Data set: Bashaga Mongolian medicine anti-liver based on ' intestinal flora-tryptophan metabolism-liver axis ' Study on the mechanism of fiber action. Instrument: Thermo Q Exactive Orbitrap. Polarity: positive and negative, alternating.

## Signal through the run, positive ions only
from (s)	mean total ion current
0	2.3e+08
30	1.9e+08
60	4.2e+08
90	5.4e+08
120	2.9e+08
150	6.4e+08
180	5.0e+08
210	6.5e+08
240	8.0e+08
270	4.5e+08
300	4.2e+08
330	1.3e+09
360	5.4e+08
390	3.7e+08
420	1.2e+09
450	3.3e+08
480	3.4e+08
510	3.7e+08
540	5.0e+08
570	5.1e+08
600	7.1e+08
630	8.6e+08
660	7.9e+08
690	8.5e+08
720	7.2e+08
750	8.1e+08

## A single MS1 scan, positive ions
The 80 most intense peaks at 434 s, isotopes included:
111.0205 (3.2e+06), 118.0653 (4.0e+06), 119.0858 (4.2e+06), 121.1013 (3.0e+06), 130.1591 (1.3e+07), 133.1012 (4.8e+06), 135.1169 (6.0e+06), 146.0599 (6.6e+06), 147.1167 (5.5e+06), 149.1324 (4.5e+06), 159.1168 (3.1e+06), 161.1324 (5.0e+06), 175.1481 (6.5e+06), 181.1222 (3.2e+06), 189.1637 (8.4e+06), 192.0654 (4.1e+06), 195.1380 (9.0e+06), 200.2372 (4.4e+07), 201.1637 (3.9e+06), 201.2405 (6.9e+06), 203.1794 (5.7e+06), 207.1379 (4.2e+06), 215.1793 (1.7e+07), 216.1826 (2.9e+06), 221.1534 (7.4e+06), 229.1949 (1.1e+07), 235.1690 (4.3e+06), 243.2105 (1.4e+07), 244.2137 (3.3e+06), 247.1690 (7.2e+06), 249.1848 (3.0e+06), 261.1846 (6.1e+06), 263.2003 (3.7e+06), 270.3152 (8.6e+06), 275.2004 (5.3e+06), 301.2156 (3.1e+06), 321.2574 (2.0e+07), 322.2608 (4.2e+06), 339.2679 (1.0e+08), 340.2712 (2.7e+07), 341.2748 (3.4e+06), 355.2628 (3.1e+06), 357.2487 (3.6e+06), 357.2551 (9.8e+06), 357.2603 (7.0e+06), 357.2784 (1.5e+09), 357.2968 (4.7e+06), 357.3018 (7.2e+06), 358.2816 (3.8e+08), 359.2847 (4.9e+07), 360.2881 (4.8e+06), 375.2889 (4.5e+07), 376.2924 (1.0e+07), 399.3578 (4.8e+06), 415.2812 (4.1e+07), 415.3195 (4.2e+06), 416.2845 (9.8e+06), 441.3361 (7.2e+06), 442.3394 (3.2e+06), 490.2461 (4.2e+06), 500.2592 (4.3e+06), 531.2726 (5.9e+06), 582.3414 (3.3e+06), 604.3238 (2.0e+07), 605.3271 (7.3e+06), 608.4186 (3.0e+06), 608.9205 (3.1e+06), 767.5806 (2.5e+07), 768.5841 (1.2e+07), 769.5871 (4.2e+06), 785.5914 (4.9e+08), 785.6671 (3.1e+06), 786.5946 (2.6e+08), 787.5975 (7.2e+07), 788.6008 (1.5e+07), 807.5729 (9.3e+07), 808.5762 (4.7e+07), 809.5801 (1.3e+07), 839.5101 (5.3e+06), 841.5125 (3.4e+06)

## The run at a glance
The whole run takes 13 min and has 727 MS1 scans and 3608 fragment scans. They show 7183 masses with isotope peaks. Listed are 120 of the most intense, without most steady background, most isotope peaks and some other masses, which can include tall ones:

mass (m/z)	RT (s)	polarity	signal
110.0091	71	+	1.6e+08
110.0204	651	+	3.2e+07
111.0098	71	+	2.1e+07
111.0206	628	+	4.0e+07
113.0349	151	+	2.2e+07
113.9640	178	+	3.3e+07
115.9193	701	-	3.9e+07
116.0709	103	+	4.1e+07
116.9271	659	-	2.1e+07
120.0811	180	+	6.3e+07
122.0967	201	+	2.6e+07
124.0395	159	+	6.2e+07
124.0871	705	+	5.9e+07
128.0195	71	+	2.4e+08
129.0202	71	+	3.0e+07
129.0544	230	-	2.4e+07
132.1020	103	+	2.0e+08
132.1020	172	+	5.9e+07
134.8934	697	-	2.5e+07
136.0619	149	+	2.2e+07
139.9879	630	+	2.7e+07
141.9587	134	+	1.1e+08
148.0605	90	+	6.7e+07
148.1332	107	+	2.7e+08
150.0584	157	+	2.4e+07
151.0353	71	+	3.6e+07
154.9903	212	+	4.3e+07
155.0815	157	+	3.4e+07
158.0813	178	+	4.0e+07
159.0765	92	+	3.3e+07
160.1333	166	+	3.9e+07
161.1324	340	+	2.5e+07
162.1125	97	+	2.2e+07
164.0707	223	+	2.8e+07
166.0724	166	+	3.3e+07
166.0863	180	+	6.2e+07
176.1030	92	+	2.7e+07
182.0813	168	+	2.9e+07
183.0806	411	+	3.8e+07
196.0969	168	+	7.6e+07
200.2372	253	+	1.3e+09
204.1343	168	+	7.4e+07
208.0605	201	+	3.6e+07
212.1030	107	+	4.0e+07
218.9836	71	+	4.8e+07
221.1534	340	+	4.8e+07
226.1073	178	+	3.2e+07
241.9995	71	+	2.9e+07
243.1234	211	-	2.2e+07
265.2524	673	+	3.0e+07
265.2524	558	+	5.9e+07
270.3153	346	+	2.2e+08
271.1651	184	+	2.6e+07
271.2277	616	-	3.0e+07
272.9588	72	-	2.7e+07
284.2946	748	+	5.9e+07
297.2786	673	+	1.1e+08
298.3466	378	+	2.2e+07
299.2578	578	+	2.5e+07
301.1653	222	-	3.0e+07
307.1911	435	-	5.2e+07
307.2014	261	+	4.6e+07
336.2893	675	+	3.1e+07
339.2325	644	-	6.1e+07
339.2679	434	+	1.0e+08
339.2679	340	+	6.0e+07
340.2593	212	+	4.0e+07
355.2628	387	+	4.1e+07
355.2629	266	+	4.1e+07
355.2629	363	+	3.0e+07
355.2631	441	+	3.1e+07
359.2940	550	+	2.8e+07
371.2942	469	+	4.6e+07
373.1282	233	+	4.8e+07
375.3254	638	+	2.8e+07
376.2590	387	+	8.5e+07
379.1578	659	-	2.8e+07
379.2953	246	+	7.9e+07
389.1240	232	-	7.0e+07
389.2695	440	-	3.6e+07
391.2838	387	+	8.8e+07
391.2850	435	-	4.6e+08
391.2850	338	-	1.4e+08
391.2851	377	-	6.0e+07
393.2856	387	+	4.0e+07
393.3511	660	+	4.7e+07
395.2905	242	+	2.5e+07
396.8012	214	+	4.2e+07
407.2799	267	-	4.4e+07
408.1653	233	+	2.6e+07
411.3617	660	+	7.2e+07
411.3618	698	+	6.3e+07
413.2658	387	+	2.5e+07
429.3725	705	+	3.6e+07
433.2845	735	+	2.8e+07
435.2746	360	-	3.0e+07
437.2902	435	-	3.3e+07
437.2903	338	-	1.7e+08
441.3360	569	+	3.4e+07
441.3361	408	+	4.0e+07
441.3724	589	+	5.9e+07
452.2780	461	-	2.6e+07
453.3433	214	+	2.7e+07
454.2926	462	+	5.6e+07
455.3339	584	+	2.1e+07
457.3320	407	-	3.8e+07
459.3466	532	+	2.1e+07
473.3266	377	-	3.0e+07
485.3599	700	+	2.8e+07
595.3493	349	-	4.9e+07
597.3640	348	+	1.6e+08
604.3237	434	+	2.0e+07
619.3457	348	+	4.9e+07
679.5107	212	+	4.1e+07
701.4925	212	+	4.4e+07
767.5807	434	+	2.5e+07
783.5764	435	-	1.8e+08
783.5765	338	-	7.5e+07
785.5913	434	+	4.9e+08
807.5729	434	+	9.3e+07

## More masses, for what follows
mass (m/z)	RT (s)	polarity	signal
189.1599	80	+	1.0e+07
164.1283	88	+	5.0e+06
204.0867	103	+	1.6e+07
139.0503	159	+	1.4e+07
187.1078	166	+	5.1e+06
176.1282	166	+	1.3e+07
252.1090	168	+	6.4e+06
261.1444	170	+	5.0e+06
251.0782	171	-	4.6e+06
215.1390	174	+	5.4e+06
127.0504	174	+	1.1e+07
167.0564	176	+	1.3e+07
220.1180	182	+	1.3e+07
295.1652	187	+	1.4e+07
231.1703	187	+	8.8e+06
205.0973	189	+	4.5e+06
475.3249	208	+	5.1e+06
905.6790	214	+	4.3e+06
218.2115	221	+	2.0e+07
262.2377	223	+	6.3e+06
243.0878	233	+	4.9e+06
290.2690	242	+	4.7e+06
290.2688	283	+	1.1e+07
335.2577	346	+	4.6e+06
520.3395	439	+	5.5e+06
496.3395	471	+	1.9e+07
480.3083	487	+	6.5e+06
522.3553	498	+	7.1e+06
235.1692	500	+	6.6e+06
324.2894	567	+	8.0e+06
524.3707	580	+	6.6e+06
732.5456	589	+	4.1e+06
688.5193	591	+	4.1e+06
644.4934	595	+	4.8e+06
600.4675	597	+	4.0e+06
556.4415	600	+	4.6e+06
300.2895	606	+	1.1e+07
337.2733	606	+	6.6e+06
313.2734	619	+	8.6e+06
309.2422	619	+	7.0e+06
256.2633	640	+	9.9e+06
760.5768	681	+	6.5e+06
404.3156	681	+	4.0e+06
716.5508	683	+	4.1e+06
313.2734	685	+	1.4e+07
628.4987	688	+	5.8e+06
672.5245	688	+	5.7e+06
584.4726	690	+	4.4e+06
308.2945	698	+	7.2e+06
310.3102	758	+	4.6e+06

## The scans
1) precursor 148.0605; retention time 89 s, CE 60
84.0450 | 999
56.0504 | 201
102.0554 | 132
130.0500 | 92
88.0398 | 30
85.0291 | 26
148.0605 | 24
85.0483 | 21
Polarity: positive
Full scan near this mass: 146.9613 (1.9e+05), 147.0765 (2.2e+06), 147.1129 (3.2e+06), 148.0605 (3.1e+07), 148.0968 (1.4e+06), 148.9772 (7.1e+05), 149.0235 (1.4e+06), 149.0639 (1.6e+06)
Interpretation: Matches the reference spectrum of glutamic acid. Formula C5H9NO4, ion [M+H]+, structure NC(CCC(=O)O)C(=O)O. (Carboxylic acids and derivatives).
Peaks:
- 148.0605 = precursor
- 130.0500 = C5H8NO3+ (loss of H2O)
- 102.0554 = C4H8NO2+ (loss of CH2O2)
- 85.0291 = C4H5O2+ (loss of CH5NO2)
- 84.0450 = C4H6NO+ (loss of CH2O2 + H2O)
- 56.0504 = C3H6N+ (loss of C2H4O4)

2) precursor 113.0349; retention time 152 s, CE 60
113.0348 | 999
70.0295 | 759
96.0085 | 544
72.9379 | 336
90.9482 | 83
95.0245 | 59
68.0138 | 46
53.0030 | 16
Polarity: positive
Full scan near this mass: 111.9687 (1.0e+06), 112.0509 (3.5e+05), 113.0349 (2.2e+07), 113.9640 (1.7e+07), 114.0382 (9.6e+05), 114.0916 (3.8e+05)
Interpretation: Uracil, C4H4N2O2, [M+H]+, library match (level 2). SMILES O=c1cc[nH]c(=O)[nH]1. Belongs to Organoheterocyclic compounds / Diazines.
Peaks:
- 113.0348 = precursor
- 96.0085 = C4H2NO2+ (loss of NH3)
- 95.0245 = C4H3N2O+ (loss of H2O)
- 70.0295 = C3H4NO+ (loss of HNCO)
- 68.0138 = C3H2NO+ (loss of CH3NO)

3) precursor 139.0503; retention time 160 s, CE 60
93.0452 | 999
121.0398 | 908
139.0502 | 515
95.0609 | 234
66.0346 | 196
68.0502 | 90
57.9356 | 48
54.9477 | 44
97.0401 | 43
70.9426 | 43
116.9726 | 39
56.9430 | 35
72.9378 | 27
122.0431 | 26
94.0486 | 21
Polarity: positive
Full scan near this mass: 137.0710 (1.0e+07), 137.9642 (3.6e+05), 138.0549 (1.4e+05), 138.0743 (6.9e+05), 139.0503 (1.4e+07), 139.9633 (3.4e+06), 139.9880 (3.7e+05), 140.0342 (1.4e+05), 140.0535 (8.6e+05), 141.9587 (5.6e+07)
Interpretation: C6H6N2O2, seen as [M+H]+. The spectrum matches Urocanic acid, O=C(O)C=Cc1cnc[nH]1 (MSI level 2). Compound class: Azoles.
Peaks:
- 139.0502 = precursor
- 121.0398 = C6H5N2O+ (loss of H2O)
- 97.0401 = C4H5N2O+ (loss of C2H2O)
- 95.0609 = C5H7N2+ (loss of CO2)
- 93.0452 = C5H5N2+ (loss of CH2O2)
- 68.0502 = C4H6N+ (loss of C2HNO2)
- 66.0346 = C4H4N+ (loss of C2H3NO2)

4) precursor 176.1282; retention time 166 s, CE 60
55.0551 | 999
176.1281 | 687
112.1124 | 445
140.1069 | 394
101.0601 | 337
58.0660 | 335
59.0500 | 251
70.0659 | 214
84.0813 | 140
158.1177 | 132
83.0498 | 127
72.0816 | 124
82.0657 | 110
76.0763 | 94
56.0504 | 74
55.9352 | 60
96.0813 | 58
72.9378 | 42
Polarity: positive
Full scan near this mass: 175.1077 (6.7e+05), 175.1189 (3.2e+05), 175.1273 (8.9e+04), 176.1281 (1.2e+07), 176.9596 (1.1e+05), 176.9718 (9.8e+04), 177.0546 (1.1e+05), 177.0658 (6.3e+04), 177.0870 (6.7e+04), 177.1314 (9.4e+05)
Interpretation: [M+H]+ of C8H17NO3, probably 5-(2-hydroxypropylamino)pentanoic acid, CC(O)CNCCCCC(=O)O. (p = 0.77).
Structure candidates for C8H17NO3 [M+H]+, most likely first:
- 5-(2-hydroxypropylamino)pentanoic acid, CC(O)CNCCCCC(=O)O (77%)
- other (23%)
Peaks:
- 176.1281 = precursor
- 158.1177 = C8H16NO2+ (loss of H2O)
- 140.1069 = C8H14NO+ (loss of 2 H2O)
- 112.1124 = C7H14N+ (loss of CH2O2 + H2O)
- 101.0601 = C5H9O2+ (loss of C3H9NO)
- 96.0813 = C6H10N+
- 84.0813 = C5H10N+ (loss of C3H8O3)
- 83.0498 = C5H7O+
- 82.0657 = C5H8N+
- 76.0763 = C3H10NO+
- 72.0816 = C4H10N+
- 70.0659 = C4H8N+
- 59.0500 = C3H7O+
- 58.0660 = C3H8N+
- 56.0504 = C3H6N+
- 55.0551 = C4H7+

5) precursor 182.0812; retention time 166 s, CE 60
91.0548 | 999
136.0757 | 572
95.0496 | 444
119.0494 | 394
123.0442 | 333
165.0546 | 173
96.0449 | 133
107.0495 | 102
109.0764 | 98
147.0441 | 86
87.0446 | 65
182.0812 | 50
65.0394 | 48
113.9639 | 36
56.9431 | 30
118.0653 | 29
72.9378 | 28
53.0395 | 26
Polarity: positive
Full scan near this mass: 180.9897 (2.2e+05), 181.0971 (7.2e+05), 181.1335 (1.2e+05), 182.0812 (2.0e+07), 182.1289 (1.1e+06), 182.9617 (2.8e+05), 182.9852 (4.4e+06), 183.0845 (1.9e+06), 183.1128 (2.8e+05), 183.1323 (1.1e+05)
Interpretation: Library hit: Tyrosine; C9H11NO3; [M+H]+; NC(Cc1ccc(O)cc1)C(=O)O. (Carboxylic acids and derivatives).
Peaks:
- 182.0812 = precursor
- 165.0546 = C9H9O3+ (loss of NH3)
- 147.0441 = C9H7O2+ (loss of H2O + NH3)
- 136.0757 = C8H10NO+ tyrosine immonium
- 123.0442 = C7H7O2+ (loss of C2H5NO)
- 119.0494 = C8H7O+ (loss of CH5NO2)
- 118.0653 = C8H8N+ (loss of CH2O2 + H2O)
- 107.0495 = C7H7O+ hydroxybenzyl
- 95.0496 = C6H7O+ (loss of C3H5NO2)
- 91.0548 = C7H7+ benzyl/tropylium
- 65.0394 = C5H5+

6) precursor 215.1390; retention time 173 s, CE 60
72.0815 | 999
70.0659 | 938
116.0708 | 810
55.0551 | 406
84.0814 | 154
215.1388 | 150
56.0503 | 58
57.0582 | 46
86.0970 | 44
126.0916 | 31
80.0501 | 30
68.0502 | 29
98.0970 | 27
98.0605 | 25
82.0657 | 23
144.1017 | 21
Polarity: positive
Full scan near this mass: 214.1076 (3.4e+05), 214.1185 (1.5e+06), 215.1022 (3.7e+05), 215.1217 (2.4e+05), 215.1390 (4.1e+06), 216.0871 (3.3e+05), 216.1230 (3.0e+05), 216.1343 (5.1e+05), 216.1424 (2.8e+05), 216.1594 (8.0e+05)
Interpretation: [M+H]+ of C10H18N2O3. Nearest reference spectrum Valylproline, C(=O)(O)C1CCCN1C(=O)C(N)C(C)C; the fit is partial, so an isomer is as likely. (Organic acids and derivatives > Carboxylic acids and derivatives).
Peaks:
- 215.1388 = precursor
- 116.0708 = C5H10NO2+ (loss of C5H9NO)
- 86.0970 = C5H12N+
- 84.0814 = C5H10N+
- 72.0815 = C4H10N+
- 70.0659 = C4H8N+
- 55.0551 = C4H7+

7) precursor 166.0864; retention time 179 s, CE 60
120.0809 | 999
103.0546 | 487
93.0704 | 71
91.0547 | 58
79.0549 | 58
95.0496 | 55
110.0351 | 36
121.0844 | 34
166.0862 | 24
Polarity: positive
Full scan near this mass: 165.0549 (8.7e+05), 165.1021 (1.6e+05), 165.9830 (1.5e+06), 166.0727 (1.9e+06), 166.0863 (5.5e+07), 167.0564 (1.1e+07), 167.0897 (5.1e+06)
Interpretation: C9H11NO2, seen as [M+H]+. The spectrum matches Phenylalanine, c1ccccc1CC(N)C(=O)O (MSI level 2). Class: Organic acids and derivatives > Carboxylic acids and derivatives.
Peaks:
- 166.0862 = precursor
- 120.0809 = C8H10N+ phenylalanine immonium
- 103.0546 = C8H7+ (loss of CH5NO2)
- 95.0496 = C6H7O+ (loss of C3H5NO)
- 93.0704 = C7H9+ (loss of C2H3NO2)
- 91.0547 = C7H7+ benzyl/tropylium
- 79.0549 = C6H7+ (loss of C3H5NO2)

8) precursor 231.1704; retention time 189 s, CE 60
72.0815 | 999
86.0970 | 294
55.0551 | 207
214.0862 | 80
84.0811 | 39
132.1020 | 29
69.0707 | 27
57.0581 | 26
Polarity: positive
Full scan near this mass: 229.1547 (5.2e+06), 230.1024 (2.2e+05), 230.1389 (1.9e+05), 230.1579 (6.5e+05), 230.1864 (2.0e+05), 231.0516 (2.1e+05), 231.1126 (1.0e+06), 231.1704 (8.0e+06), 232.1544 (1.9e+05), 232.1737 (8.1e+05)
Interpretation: [M+H]+ of C11H22N2O3; a weak lead is Valylleucine, CC(C)CC(NC(=O)C(N)C(C)C)C(=O)O or something close to it. (p = 0.58). Class: Carboxylic acids and derivatives.
Peaks:
- 86.0970 = C5H12N+
- 72.0815 = C4H10N+
- 55.0551 = C4H7+

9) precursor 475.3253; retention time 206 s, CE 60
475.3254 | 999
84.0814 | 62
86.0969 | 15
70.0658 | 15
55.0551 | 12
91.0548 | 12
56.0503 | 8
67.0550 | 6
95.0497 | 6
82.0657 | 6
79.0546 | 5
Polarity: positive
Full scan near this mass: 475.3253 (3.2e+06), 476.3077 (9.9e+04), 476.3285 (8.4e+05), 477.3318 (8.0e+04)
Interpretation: [M+Na]+ of C24H44N4O4, probably O=C1CCCCCNC(=O)CCCCCNC(=O)CCCCCNC(=O)CCCCCN1. (p = 0.73). Class: Lactams. This ion alone may not settle the call.
Peaks:
- 475.3254 = precursor
- 95.0497 = C6H7O+
- 91.0548 = C7H7+
- 86.0969 = C5H12N+
- 84.0814 = C5H10N+
- 82.0657 = C5H8N+
- 79.0546 = C6H7+
- 70.0658 = C4H8N+
- 67.0550 = C5H7+
- 56.0503 = C3H6N+
- 55.0551 = C4H7+

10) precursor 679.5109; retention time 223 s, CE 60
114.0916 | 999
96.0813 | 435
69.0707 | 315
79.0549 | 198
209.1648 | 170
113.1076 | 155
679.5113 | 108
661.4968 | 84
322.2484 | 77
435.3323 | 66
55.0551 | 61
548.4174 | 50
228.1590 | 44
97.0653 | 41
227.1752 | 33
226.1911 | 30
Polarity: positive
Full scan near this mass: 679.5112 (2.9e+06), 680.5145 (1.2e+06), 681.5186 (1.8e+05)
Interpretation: [M+H]+ of C36H66N6O6, probably O=C1CCCCCNC(=O)CCCCCNC(=O)CCCCCNC(=O)CCCCCNC(=O)CCCCCNC(=O)CCCCCN1. (p = 0.73). Class: Lactams.
Structure candidates for C36H66N6O6 [M+H]+, most likely first:
- O=C1CCCCCNC(=O)CCCCCNC(=O)CCCCCNC(=O)CCCCCNC(=O)CCCCCNC(=O)CCCCCN1 (73%)
- other (27%)
Peaks:
- 679.5113 = precursor
- 114.0916 = C6H12NO+
- 113.1076 = C6H13N2+
- 97.0653 = C6H9O+
- 96.0813 = C6H10N+
- 79.0549 = C6H7+
- 69.0707 = C5H9+
- 55.0551 = C4H7+

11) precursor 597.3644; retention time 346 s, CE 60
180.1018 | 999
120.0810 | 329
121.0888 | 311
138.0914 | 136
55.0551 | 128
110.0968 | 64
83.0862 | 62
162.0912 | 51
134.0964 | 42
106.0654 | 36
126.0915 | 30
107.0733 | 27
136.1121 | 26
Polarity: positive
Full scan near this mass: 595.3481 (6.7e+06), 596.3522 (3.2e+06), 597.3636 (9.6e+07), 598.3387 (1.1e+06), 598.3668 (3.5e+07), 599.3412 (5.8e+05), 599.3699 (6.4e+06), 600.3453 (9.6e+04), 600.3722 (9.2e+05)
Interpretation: [M+H]+ of C33H48N4O6, probably Stercobilinogen, CCC1C(=O)NC(Cc2[nH]c(Cc3[nH]c(CC4NC(=O)C(C)C4CC)c(C)c3CCC(=O)O)c(CCC(=O)O)c2C)C1C. This ion alone may not settle the call. (p = 0.72).
Peaks:
- 180.1018 = C10H14NO2+
- 162.0912 = C10H12NO+
- 138.0914 = C8H12NO+
- 134.0964 = C9H12N+
- 121.0888 = C8H11N+•
- 120.0810 = C8H10N+
- 110.0968 = C7H12N+
- 83.0862 = C6H11+
- 55.0551 = C4H7+

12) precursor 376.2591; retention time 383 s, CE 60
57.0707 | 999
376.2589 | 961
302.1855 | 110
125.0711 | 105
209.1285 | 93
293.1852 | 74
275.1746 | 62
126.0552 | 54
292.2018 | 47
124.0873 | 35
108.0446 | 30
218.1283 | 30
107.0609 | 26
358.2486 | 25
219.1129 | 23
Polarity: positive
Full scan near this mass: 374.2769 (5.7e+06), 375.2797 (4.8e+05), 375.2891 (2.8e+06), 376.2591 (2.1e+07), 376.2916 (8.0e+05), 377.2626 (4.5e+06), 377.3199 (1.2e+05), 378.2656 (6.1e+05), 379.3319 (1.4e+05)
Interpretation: [M+H]+ of C21H33N3O3, probably CC(C)(C)C(=O)Nc1cc(NC(=O)C(C)(C)C)cc(NC(=O)C(C)(C)C)c1. (p = 0.74). Class: Benzene and substituted derivatives.
Structure candidates for C21H33N3O3 [M+H]+, most likely first:
- CC(C)(C)C(=O)Nc1cc(NC(=O)C(C)(C)C)cc(NC(=O)C(C)(C)C)c1 (74%)
- other (26%)
Peaks:
- 376.2589 = precursor
- 209.1285 = C11H17N2O2+
- 126.0552 = C6H8NO2+
- 125.0711 = C6H9N2O+
- 57.0707 = C4H9+

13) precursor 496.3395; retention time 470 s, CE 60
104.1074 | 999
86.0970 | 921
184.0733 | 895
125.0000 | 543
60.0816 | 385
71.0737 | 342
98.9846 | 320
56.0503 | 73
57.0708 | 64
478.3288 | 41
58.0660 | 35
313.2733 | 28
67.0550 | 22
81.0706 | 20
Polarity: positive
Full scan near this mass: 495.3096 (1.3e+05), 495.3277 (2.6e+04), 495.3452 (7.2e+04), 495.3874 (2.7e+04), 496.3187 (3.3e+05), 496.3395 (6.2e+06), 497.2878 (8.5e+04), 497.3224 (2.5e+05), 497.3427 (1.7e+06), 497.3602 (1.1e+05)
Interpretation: Level 3: LPC 16:0 | C24H50NO7P | [M+H]+.
Peaks:
- 184.0733 = C5H15NO4P+
- 125.0000 = C2H6O4P+
- 104.1074 = C5H14NO+
- 98.9846 = H4O4P+
- 86.0970 = C5H12N+
- 60.0816 = C3H10N+
- 57.0708 = C4H9+
- 56.0503 = C3H6N+

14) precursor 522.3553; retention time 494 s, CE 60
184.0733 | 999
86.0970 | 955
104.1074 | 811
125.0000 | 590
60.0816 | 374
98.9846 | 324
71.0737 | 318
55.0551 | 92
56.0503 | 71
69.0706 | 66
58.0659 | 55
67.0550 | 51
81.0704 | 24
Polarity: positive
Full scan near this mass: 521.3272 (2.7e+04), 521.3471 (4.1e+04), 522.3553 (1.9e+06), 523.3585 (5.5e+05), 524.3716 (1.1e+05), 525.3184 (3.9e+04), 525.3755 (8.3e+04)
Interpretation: Level 3: LPC 18:1 | C26H52NO7P | [M+H]+.
Peaks:
- 184.0733 = C5H15NO4P+
- 125.0000 = C2H6O4P+
- 104.1074 = C5H14NO+
- 98.9846 = H4O4P+
- 86.0970 = C5H12N+
- 69.0706 = C5H9+
- 67.0550 = C5H7+
- 60.0816 = C3H10N+
- 58.0659 = C3H8N+
- 56.0503 = C3H6N+
- 55.0551 = C4H7+

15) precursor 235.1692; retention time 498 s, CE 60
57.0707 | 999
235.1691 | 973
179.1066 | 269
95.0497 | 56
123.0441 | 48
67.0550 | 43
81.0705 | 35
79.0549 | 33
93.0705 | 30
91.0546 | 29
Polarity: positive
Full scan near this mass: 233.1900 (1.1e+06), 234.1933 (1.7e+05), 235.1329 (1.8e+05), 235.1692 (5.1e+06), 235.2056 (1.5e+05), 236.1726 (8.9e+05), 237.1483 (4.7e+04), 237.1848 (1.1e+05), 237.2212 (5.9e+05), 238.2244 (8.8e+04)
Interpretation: [M+H]+ of C15H22O2, probably 3,5-Ditert-butyl-4-hydroxybenzaldehyde, CC(C)(C)c1cc(C=O)cc(C(C)(C)C)c1O. (p = 0.81).
Structure candidates for C15H22O2 [M+H]+, most likely first:
- 3,5-Ditert-butyl-4-hydroxybenzaldehyde, CC(C)(C)c1cc(C=O)cc(C(C)(C)C)c1O (81%)
- 3,5-Di-tert-butylsalicylaldehyde, CC(C)(C)c1cc(C=O)c(O)c(C(C)(C)C)c1 (6%)
- other (13%)
Peaks:
- 235.1691 = precursor
- 179.1066 = C11H15O2+ (loss of C4H8)
- 123.0441 = C7H7O2+
- 95.0497 = C6H7O+
- 67.0550 = C5H7+
- 57.0707 = C4H9+

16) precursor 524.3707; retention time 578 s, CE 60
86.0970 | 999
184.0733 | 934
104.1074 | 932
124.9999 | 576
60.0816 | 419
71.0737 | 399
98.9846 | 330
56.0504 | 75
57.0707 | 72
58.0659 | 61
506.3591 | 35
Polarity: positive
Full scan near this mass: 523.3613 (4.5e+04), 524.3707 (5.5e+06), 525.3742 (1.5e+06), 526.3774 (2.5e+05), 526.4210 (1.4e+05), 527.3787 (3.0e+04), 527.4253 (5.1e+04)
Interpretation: [M+H]+ of LPC 18:0, C26H54NO7P (rule-based lipid annotation).
Peaks:
- 184.0733 = C5H15NO4P+
- 124.9999 = C2H6O4P+
- 104.1074 = C5H14NO+
- 98.9846 = H4O4P+
- 86.0970 = C5H12N+
- 60.0816 = C3H10N+
- 58.0659 = C3H8N+
- 57.0707 = C4H9+
- 56.0504 = C3H6N+

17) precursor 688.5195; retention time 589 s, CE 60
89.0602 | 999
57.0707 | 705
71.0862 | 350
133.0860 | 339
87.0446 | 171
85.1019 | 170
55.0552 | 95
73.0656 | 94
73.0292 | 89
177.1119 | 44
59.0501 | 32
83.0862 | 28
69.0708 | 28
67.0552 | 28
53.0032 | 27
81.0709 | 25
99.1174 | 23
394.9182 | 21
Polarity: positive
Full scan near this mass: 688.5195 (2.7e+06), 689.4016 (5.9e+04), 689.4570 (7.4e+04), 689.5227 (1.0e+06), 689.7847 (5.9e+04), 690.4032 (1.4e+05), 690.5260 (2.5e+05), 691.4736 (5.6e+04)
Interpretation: [M+NH4]+ of C34H70O12; a weak lead is CCCCCCCCCCCCOCCOCCOCCOCCOCCOCCOCCOCCOCCOCCOCCO or something close to it. (p = 0.56). Class: Organooxygen compounds.
Peaks:
- 177.1119 = C8H17O4+
- 133.0860 = C6H13O3+
- 89.0602 = C4H9O2+
- 87.0446 = C4H7O2+
- 85.1019 = C6H13+
- 73.0656 = C4H9O+
- 73.0292 = C3H5O2+
- 71.0862 = C5H11+
- 57.0707 = C4H9+
- 55.0552 = C4H7+

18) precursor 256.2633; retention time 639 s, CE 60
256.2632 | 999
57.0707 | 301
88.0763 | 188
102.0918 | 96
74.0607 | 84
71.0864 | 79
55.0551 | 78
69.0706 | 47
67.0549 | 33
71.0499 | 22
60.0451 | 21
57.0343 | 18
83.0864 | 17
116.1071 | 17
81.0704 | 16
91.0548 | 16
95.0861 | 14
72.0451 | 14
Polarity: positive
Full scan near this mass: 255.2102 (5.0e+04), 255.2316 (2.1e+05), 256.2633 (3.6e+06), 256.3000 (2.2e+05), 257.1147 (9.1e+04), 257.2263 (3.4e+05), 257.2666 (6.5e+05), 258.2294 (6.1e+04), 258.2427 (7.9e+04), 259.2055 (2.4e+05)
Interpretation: Likely Palmitamide, CCCCCCCCCCCCCCCC(N)=O or a close isomer (C16H33NO, [M+H]+). (p = 0.86). Class: Fatty Acyls.
Peaks:
- 256.2632 = precursor
- 116.1071 = C6H14NO+
- 102.0918 = C5H12NO+
- 95.0861 = C7H11+
- 88.0763 = C4H10NO+
- 83.0864 = C6H11+
- 81.0704 = C6H9+
- 74.0607 = C3H8NO+
- 72.0451 = C3H6NO+
- 71.0864 = C5H11+
- 71.0499 = C4H7O+
- 69.0706 = C5H9+
- 67.0549 = C5H7+
- 60.0451 = C2H6NO+
- 57.0707 = C4H9+
- 57.0343 = C3H5O+
- 55.0551 = C4H7+

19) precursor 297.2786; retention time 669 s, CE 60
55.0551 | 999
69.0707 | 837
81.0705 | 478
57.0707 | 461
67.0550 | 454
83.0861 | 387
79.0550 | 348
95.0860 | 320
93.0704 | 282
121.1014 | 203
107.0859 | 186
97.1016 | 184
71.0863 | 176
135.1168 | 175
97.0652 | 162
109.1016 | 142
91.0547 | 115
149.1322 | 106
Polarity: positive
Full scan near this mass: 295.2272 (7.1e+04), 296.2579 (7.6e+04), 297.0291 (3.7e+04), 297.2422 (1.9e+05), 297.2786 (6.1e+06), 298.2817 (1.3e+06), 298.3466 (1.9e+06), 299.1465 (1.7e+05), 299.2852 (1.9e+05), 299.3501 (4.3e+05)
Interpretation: Tentatively the lipid FA 18:1 methyl ester (C19H36O2, [M+H]+). (p = 0.64).
Peaks:
- 149.1322 = C11H17+
- 135.1168 = C10H15+
- 121.1014 = C9H13+
- 109.1016 = C8H13+
- 107.0859 = C8H11+
- 97.1016 = C7H13+
- 97.0652 = C6H9O+
- 95.0860 = C7H11+
- 93.0704 = C7H9+
- 91.0547 = C7H7+
- 83.0861 = C6H11+
- 81.0705 = C6H9+
- 79.0550 = C6H7+
- 71.0863 = C5H11+
- 69.0707 = C5H9+
- 67.0550 = C5H7+
- 57.0707 = C4H9+
- 55.0551 = C4H7+

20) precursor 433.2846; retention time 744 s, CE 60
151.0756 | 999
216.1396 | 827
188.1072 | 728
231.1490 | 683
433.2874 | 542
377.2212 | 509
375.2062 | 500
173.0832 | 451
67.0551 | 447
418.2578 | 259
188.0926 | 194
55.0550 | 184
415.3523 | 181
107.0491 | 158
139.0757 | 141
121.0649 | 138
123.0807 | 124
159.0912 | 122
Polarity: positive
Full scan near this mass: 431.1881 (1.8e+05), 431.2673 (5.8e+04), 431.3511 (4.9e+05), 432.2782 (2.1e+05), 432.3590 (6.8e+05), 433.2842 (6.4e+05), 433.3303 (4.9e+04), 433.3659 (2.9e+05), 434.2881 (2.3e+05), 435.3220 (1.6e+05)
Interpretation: [M+H]+ of C28H36N2O2, probably CCOc1ccc2c(c1)C(C)=CC(C)(C)N2c1cc(OCC)cc2c1NC(C)(C)C=C2C. (p = 0.75). Class: Quinolines and derivatives. This scan alone may not settle the call.
Structure candidates for C28H36N2O2 [M+H]+, most likely first:
- CCOc1ccc2c(c1)C(C)=CC(C)(C)N2c1cc(OCC)cc2c1NC(C)(C)C=C2C (75%)
- other (25%)
Peaks:
- 433.2874 = precursor
- 216.1396 = C14H18NO+
- 188.1072 = C12H14NO+
- 151.0756 = C9H11O2+
- 139.0757 = C8H11O2+
- 123.0807 = C8H11O+
- 121.0649 = C8H9O+
- 107.0491 = C7H7O+
- 67.0551 = C5H7+
- 55.0550 = C4H7+

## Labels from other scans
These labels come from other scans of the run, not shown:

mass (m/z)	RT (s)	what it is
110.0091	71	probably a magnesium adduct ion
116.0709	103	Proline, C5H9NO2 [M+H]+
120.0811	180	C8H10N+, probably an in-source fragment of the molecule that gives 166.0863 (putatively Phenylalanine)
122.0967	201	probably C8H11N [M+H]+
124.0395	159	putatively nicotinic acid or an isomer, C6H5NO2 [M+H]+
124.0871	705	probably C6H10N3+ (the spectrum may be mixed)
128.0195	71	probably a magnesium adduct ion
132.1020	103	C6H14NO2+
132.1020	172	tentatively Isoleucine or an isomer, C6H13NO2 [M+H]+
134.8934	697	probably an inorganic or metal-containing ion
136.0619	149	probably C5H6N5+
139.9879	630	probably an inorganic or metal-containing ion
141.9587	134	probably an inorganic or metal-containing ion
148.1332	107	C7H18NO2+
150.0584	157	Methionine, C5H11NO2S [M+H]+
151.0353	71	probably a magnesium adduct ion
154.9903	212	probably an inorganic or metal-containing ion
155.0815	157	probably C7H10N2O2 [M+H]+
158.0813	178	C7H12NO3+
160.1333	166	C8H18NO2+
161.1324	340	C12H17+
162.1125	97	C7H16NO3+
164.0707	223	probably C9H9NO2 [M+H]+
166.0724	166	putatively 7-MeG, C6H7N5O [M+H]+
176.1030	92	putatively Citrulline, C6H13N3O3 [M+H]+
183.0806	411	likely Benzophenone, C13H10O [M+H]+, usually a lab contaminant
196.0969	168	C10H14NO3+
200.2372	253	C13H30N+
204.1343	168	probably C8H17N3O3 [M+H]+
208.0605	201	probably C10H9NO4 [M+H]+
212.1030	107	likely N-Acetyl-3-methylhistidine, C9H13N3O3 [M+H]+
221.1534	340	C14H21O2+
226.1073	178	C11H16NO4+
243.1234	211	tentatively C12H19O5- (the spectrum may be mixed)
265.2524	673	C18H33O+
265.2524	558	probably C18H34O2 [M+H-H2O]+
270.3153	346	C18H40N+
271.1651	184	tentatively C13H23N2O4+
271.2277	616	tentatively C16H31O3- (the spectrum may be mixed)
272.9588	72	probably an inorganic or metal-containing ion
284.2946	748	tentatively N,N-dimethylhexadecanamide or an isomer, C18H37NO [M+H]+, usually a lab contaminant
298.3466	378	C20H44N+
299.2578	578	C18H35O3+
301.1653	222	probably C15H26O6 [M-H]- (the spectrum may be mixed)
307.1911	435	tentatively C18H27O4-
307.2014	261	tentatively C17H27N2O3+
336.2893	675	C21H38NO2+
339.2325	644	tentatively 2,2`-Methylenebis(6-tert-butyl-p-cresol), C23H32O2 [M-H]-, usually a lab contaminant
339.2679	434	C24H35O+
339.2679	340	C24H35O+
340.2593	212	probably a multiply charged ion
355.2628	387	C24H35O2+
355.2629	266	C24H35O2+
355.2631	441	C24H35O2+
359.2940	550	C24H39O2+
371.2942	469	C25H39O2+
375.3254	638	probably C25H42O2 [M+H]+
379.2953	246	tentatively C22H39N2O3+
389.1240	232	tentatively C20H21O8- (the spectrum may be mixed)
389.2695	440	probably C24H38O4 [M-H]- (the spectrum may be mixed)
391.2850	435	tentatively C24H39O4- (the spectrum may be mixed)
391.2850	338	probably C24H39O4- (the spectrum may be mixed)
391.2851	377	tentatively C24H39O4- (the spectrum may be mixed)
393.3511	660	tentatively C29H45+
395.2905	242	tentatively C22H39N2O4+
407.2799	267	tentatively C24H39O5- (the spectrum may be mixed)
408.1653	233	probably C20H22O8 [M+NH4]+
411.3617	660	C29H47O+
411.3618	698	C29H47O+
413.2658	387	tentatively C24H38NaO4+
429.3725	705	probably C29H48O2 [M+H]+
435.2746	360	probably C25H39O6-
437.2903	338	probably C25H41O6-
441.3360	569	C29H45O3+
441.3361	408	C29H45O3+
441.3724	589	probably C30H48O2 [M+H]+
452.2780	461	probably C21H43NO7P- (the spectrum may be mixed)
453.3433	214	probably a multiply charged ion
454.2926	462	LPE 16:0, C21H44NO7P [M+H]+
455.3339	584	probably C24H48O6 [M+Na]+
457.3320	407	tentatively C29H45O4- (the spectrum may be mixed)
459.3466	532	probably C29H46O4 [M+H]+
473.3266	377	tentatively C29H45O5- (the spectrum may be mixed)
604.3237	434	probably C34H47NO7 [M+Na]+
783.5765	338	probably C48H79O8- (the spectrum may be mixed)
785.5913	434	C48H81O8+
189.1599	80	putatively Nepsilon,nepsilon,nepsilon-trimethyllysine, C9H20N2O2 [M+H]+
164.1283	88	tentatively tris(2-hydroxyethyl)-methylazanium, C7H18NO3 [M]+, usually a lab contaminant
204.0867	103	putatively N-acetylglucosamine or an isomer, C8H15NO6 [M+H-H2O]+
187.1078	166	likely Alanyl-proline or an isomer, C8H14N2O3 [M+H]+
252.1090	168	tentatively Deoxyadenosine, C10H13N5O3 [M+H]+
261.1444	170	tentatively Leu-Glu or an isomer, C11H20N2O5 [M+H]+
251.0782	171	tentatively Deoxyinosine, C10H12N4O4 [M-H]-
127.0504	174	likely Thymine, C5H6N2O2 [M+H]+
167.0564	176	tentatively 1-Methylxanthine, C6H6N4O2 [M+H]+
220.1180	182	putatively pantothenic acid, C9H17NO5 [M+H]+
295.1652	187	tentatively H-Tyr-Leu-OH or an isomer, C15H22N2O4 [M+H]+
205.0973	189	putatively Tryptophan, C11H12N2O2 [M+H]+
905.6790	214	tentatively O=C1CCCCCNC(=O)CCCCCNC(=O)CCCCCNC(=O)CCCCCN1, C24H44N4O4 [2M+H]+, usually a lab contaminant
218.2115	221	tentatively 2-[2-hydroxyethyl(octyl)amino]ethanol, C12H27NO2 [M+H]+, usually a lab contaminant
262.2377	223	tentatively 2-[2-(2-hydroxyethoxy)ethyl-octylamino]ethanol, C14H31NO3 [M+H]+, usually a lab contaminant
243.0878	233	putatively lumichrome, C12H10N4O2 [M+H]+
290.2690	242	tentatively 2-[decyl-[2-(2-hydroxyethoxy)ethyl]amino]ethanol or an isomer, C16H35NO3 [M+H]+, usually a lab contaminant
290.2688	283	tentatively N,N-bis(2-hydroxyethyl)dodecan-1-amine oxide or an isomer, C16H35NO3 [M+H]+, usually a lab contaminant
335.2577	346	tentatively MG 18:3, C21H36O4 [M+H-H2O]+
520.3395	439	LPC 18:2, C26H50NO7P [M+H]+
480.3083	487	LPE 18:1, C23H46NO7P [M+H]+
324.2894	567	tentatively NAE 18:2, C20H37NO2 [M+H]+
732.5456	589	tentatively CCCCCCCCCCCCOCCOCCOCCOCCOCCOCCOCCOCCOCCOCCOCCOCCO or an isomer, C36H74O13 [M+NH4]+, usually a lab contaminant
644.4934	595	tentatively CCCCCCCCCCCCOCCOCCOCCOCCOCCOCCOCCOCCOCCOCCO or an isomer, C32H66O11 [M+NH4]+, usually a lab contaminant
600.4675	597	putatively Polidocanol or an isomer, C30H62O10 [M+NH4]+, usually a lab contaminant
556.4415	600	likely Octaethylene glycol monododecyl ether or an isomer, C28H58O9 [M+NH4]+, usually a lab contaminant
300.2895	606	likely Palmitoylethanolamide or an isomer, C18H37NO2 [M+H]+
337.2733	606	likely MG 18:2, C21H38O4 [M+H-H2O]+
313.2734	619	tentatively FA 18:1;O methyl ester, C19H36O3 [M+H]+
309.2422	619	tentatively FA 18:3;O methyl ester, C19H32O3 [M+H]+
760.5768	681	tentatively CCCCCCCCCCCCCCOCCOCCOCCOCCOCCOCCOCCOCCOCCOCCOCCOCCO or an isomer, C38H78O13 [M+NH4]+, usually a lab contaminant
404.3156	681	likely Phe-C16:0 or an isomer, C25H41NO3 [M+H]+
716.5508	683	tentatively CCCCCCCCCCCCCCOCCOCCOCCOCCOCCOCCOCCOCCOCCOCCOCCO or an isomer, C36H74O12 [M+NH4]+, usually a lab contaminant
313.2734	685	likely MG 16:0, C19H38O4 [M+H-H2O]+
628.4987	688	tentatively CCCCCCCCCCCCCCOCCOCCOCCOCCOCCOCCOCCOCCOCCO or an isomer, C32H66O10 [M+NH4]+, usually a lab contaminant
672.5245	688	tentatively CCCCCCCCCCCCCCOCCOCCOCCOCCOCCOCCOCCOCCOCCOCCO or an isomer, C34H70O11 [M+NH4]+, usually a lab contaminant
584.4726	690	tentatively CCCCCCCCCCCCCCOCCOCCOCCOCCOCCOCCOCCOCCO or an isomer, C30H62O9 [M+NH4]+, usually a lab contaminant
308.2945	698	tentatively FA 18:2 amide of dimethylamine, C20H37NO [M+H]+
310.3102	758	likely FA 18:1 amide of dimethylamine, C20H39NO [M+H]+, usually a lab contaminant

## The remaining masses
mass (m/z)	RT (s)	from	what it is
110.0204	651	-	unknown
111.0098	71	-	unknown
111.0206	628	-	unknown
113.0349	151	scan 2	putatively Uracil, C4H4N2O2 [M+H]+
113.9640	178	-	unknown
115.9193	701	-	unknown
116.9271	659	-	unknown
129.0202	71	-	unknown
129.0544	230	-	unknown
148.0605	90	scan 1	putatively glutamic acid, C5H9NO4 [M+H]+
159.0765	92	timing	probably [M+H-NH3]+ of the molecule that gives 176.1030 (putatively Citrulline)
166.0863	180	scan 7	putatively Phenylalanine, C9H11NO2 [M+H]+
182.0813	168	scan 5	putatively Tyrosine, C9H11NO3 [M+H]+
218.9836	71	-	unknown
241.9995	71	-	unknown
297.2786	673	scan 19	tentatively FA 18:1 methyl ester, C19H36O2 [M+H]+
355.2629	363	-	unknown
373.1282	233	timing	probably [M+H-H2O]+ of the molecule that gives 408.1653 (C20H22O8)
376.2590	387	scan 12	likely CC(C)(C)C(=O)Nc1cc(NC(=O)C(C)(C)C)cc(NC(=O)C(C)(C)C)c1, C21H33N3O3 [M+H]+, usually a lab contaminant
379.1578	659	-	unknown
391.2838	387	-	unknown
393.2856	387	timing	probably [M+NH4]+ of the molecule that gives 376.2590 (C21H33N3O3), usually a lab contaminant
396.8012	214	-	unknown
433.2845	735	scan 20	likely CCOc1ccc2c(c1)C(C)=CC(C)(C)N2c1cc(OCC)cc2c1NC(C)(C)C=C2C, C28H36N2O2 [M+H]+, usually a lab contaminant
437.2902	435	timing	probably [M+HCOO]- of the molecule that gives 391.2850 (tentatively C24H40O4)
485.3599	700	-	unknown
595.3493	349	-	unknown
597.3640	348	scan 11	likely Stercobilinogen, C33H48N4O6 [M+H]+
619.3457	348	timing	probably [M+Na]+ of the molecule that gives 597.3640 (likely Stercobilinogen)
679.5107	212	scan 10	likely O=C1CCCCCNC(=O)CCCCCNC(=O)CCCCCNC(=O)CCCCCNC(=O)CCCCCNC(=O)CCCCCN1, C36H66N6O6 [M+H]+, usually a lab contaminant
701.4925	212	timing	probably [M+Na]+ of the molecule that gives 679.5107 (C36H66N6O6), usually a lab contaminant
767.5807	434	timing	probably [M+H-H2O]+ of the molecule that gives 785.5913 (C48H80O8)
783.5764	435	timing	probably [2M-H]- of the molecule that gives 391.2850 (tentatively C24H40O4)
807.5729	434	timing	probably [M+Na]+ of the molecule that gives 785.5913 (C48H80O8)
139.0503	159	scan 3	putatively Urocanic acid, C6H6N2O2 [M+H]+
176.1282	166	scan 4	likely 5-(2-hydroxypropylamino)pentanoic acid, C8H17NO3 [M+H]+
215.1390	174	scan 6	tentatively Valylproline or an isomer, C10H18N2O3 [M+H]+
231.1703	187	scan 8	tentatively Valylleucine or an isomer, C11H22N2O3 [M+H]+
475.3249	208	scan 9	likely O=C1CCCCCNC(=O)CCCCCNC(=O)CCCCCNC(=O)CCCCCN1, C24H44N4O4 [M+Na]+, usually a lab contaminant
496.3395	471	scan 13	LPC 16:0, C24H50NO7P [M+H]+
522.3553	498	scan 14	LPC 18:1, C26H52NO7P [M+H]+
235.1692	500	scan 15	likely 3,5-Ditert-butyl-4-hydroxybenzaldehyde, C15H22O2 [M+H]+, usually a lab contaminant
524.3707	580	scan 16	LPC 18:0, C26H54NO7P [M+H]+
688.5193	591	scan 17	tentatively CCCCCCCCCCCCOCCOCCOCCOCCOCCOCCOCCOCCOCCOCCOCCO or an isomer, C34H70O12 [M+NH4]+, usually a lab contaminant
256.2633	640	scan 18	likely Palmitamide or an isomer, C16H33NO [M+H]+, usually a lab contaminant

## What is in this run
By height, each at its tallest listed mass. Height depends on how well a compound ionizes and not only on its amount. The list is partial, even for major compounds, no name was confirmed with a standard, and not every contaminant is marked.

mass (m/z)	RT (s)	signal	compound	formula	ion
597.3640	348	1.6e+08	likely Stercobilinogen	C33H48N4O6	[M+H]+
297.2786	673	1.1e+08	tentatively FA 18:1 methyl ester	C19H36O2	[M+H]+
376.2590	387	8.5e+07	likely CC(C)(C)C(=O)Nc1cc(NC(=O)C(C)(C)C)cc(NC(=O)C(C)(C)C)c1, usually a lab contaminant	C21H33N3O3	[M+H]+
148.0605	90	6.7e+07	putatively glutamic acid	C5H9NO4	[M+H]+
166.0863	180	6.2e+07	putatively Phenylalanine	C9H11NO2	[M+H]+
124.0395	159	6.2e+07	putatively nicotinic acid or an isomer	C6H5NO2	[M+H]+
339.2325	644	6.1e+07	tentatively 2,2`-Methylenebis(6-tert-butyl-p-cresol), usually a lab contaminant	C23H32O2	[M-H]-
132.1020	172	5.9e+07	tentatively Isoleucine or an isomer	C6H13NO2	[M+H]+
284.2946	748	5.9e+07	tentatively N,N-dimethylhexadecanamide or an isomer, usually a lab contaminant	C18H37NO	[M+H]+
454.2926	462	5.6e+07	LPE 16:0	C21H44NO7P	[M+H]+
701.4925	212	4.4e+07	likely O=C1CCCCCNC(=O)CCCCCNC(=O)CCCCCNC(=O)CCCCCNC(=O)CCCCCNC(=O)CCCCCN1, usually a lab contaminant	C36H66N6O6	probably [M+Na]+
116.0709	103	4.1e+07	Proline	C5H9NO2	[M+H]+
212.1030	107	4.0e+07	likely N-Acetyl-3-methylhistidine	C9H13N3O3	[M+H]+
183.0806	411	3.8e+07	likely Benzophenone, usually a lab contaminant	C13H10O	[M+H]+
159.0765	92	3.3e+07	putatively Citrulline	C6H13N3O3	probably [M+H-NH3]+
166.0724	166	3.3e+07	putatively 7-MeG	C6H7N5O	[M+H]+
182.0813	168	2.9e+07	putatively Tyrosine	C9H11NO3	[M+H]+
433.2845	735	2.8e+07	likely CCOc1ccc2c(c1)C(C)=CC(C)(C)N2c1cc(OCC)cc2c1NC(C)(C)C=C2C, usually a lab contaminant	C28H36N2O2	[M+H]+
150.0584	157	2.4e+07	Methionine	C5H11NO2S	[M+H]+
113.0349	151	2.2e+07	putatively Uracil	C4H4N2O2	[M+H]+
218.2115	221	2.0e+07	tentatively 2-[2-hydroxyethyl(octyl)amino]ethanol, usually a lab contaminant	C12H27NO2	[M+H]+
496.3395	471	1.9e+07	LPC 16:0	C24H50NO7P	[M+H]+
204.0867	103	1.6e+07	putatively N-acetylglucosamine or an isomer	C8H15NO6	[M+H-H2O]+
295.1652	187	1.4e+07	tentatively H-Tyr-Leu-OH or an isomer	C15H22N2O4	[M+H]+
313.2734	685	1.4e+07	likely MG 16:0	C19H38O4	[M+H-H2O]+
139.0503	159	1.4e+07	putatively Urocanic acid	C6H6N2O2	[M+H]+
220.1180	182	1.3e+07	putatively pantothenic acid	C9H17NO5	[M+H]+
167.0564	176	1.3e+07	tentatively 1-Methylxanthine	C6H6N4O2	[M+H]+
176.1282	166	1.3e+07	likely 5-(2-hydroxypropylamino)pentanoic acid	C8H17NO3	[M+H]+
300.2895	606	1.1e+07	likely Palmitoylethanolamide or an isomer	C18H37NO2	[M+H]+
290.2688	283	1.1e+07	tentatively N,N-bis(2-hydroxyethyl)dodecan-1-amine oxide or an isomer, usually a lab contaminant	C16H35NO3	[M+H]+
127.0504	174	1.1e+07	likely Thymine	C5H6N2O2	[M+H]+
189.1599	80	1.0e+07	putatively Nepsilon,nepsilon,nepsilon-trimethyllysine	C9H20N2O2	[M+H]+
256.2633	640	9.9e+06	likely Palmitamide or an isomer, usually a lab contaminant	C16H33NO	[M+H]+
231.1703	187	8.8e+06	tentatively Valylleucine or an isomer	C11H22N2O3	[M+H]+
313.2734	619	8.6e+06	tentatively FA 18:1;O methyl ester	C19H36O3	[M+H]+
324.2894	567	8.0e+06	tentatively NAE 18:2	C20H37NO2	[M+H]+
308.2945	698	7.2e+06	tentatively FA 18:2 amide of dimethylamine	C20H37NO	[M+H]+
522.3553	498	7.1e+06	LPC 18:1	C26H52NO7P	[M+H]+
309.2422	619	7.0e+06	tentatively FA 18:3;O methyl ester	C19H32O3	[M+H]+
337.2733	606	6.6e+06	likely MG 18:2	C21H38O4	[M+H-H2O]+
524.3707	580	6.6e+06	LPC 18:0	C26H54NO7P	[M+H]+
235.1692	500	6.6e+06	likely 3,5-Ditert-butyl-4-hydroxybenzaldehyde, usually a lab contaminant	C15H22O2	[M+H]+
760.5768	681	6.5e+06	tentatively CCCCCCCCCCCCCCOCCOCCOCCOCCOCCOCCOCCOCCOCCOCCOCCOCCO or an isomer, usually a lab contaminant	C38H78O13	[M+NH4]+
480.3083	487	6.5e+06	LPE 18:1	C23H46NO7P	[M+H]+
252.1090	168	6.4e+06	tentatively Deoxyadenosine	C10H13N5O3	[M+H]+
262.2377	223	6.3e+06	tentatively 2-[2-(2-hydroxyethoxy)ethyl-octylamino]ethanol, usually a lab contaminant	C14H31NO3	[M+H]+
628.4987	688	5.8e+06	tentatively CCCCCCCCCCCCCCOCCOCCOCCOCCOCCOCCOCCOCCOCCO or an isomer, usually a lab contaminant	C32H66O10	[M+NH4]+
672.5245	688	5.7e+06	tentatively CCCCCCCCCCCCCCOCCOCCOCCOCCOCCOCCOCCOCCOCCOCCO or an isomer, usually a lab contaminant	C34H70O11	[M+NH4]+
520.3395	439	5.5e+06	LPC 18:2	C26H50NO7P	[M+H]+
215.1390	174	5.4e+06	tentatively Valylproline or an isomer	C10H18N2O3	[M+H]+
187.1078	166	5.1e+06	likely Alanyl-proline or an isomer	C8H14N2O3	[M+H]+
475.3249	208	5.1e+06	likely O=C1CCCCCNC(=O)CCCCCNC(=O)CCCCCNC(=O)CCCCCN1, usually a lab contaminant	C24H44N4O4	[M+Na]+
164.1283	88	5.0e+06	tentatively tris(2-hydroxyethyl)-methylazanium, usually a lab contaminant	C7H18NO3	[M]+
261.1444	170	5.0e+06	tentatively Leu-Glu or an isomer	C11H20N2O5	[M+H]+
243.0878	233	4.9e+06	putatively lumichrome	C12H10N4O2	[M+H]+
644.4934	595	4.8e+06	tentatively CCCCCCCCCCCCOCCOCCOCCOCCOCCOCCOCCOCCOCCOCCO or an isomer, usually a lab contaminant	C32H66O11	[M+NH4]+
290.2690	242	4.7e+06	tentatively 2-[decyl-[2-(2-hydroxyethoxy)ethyl]amino]ethanol or an isomer, usually a lab contaminant	C16H35NO3	[M+H]+
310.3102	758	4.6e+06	likely FA 18:1 amide of dimethylamine, usually a lab contaminant	C20H39NO	[M+H]+
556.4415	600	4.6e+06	likely Octaethylene glycol monododecyl ether or an isomer, usually a lab contaminant	C28H58O9	[M+NH4]+
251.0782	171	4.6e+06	tentatively Deoxyinosine	C10H12N4O4	[M-H]-
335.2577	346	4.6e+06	tentatively MG 18:3	C21H36O4	[M+H-H2O]+
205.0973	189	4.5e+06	putatively Tryptophan	C11H12N2O2	[M+H]+
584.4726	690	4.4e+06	tentatively CCCCCCCCCCCCCCOCCOCCOCCOCCOCCOCCOCCOCCO or an isomer, usually a lab contaminant	C30H62O9	[M+NH4]+
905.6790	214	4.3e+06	tentatively O=C1CCCCCNC(=O)CCCCCNC(=O)CCCCCNC(=O)CCCCCN1, usually a lab contaminant	C24H44N4O4	[2M+H]+
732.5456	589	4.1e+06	tentatively CCCCCCCCCCCCOCCOCCOCCOCCOCCOCCOCCOCCOCCOCCOCCOCCO or an isomer, usually a lab contaminant	C36H74O13	[M+NH4]+
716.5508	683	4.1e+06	tentatively CCCCCCCCCCCCCCOCCOCCOCCOCCOCCOCCOCCOCCOCCOCCOCCO or an isomer, usually a lab contaminant	C36H74O12	[M+NH4]+
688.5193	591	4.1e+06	tentatively CCCCCCCCCCCCOCCOCCOCCOCCOCCOCCOCCOCCOCCOCCOCCO or an isomer, usually a lab contaminant	C34H70O12	[M+NH4]+
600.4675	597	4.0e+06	putatively Polidocanol or an isomer, usually a lab contaminant	C30H62O10	[M+NH4]+
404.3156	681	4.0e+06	likely Phe-C16:0 or an isomer	C25H41NO3	[M+H]+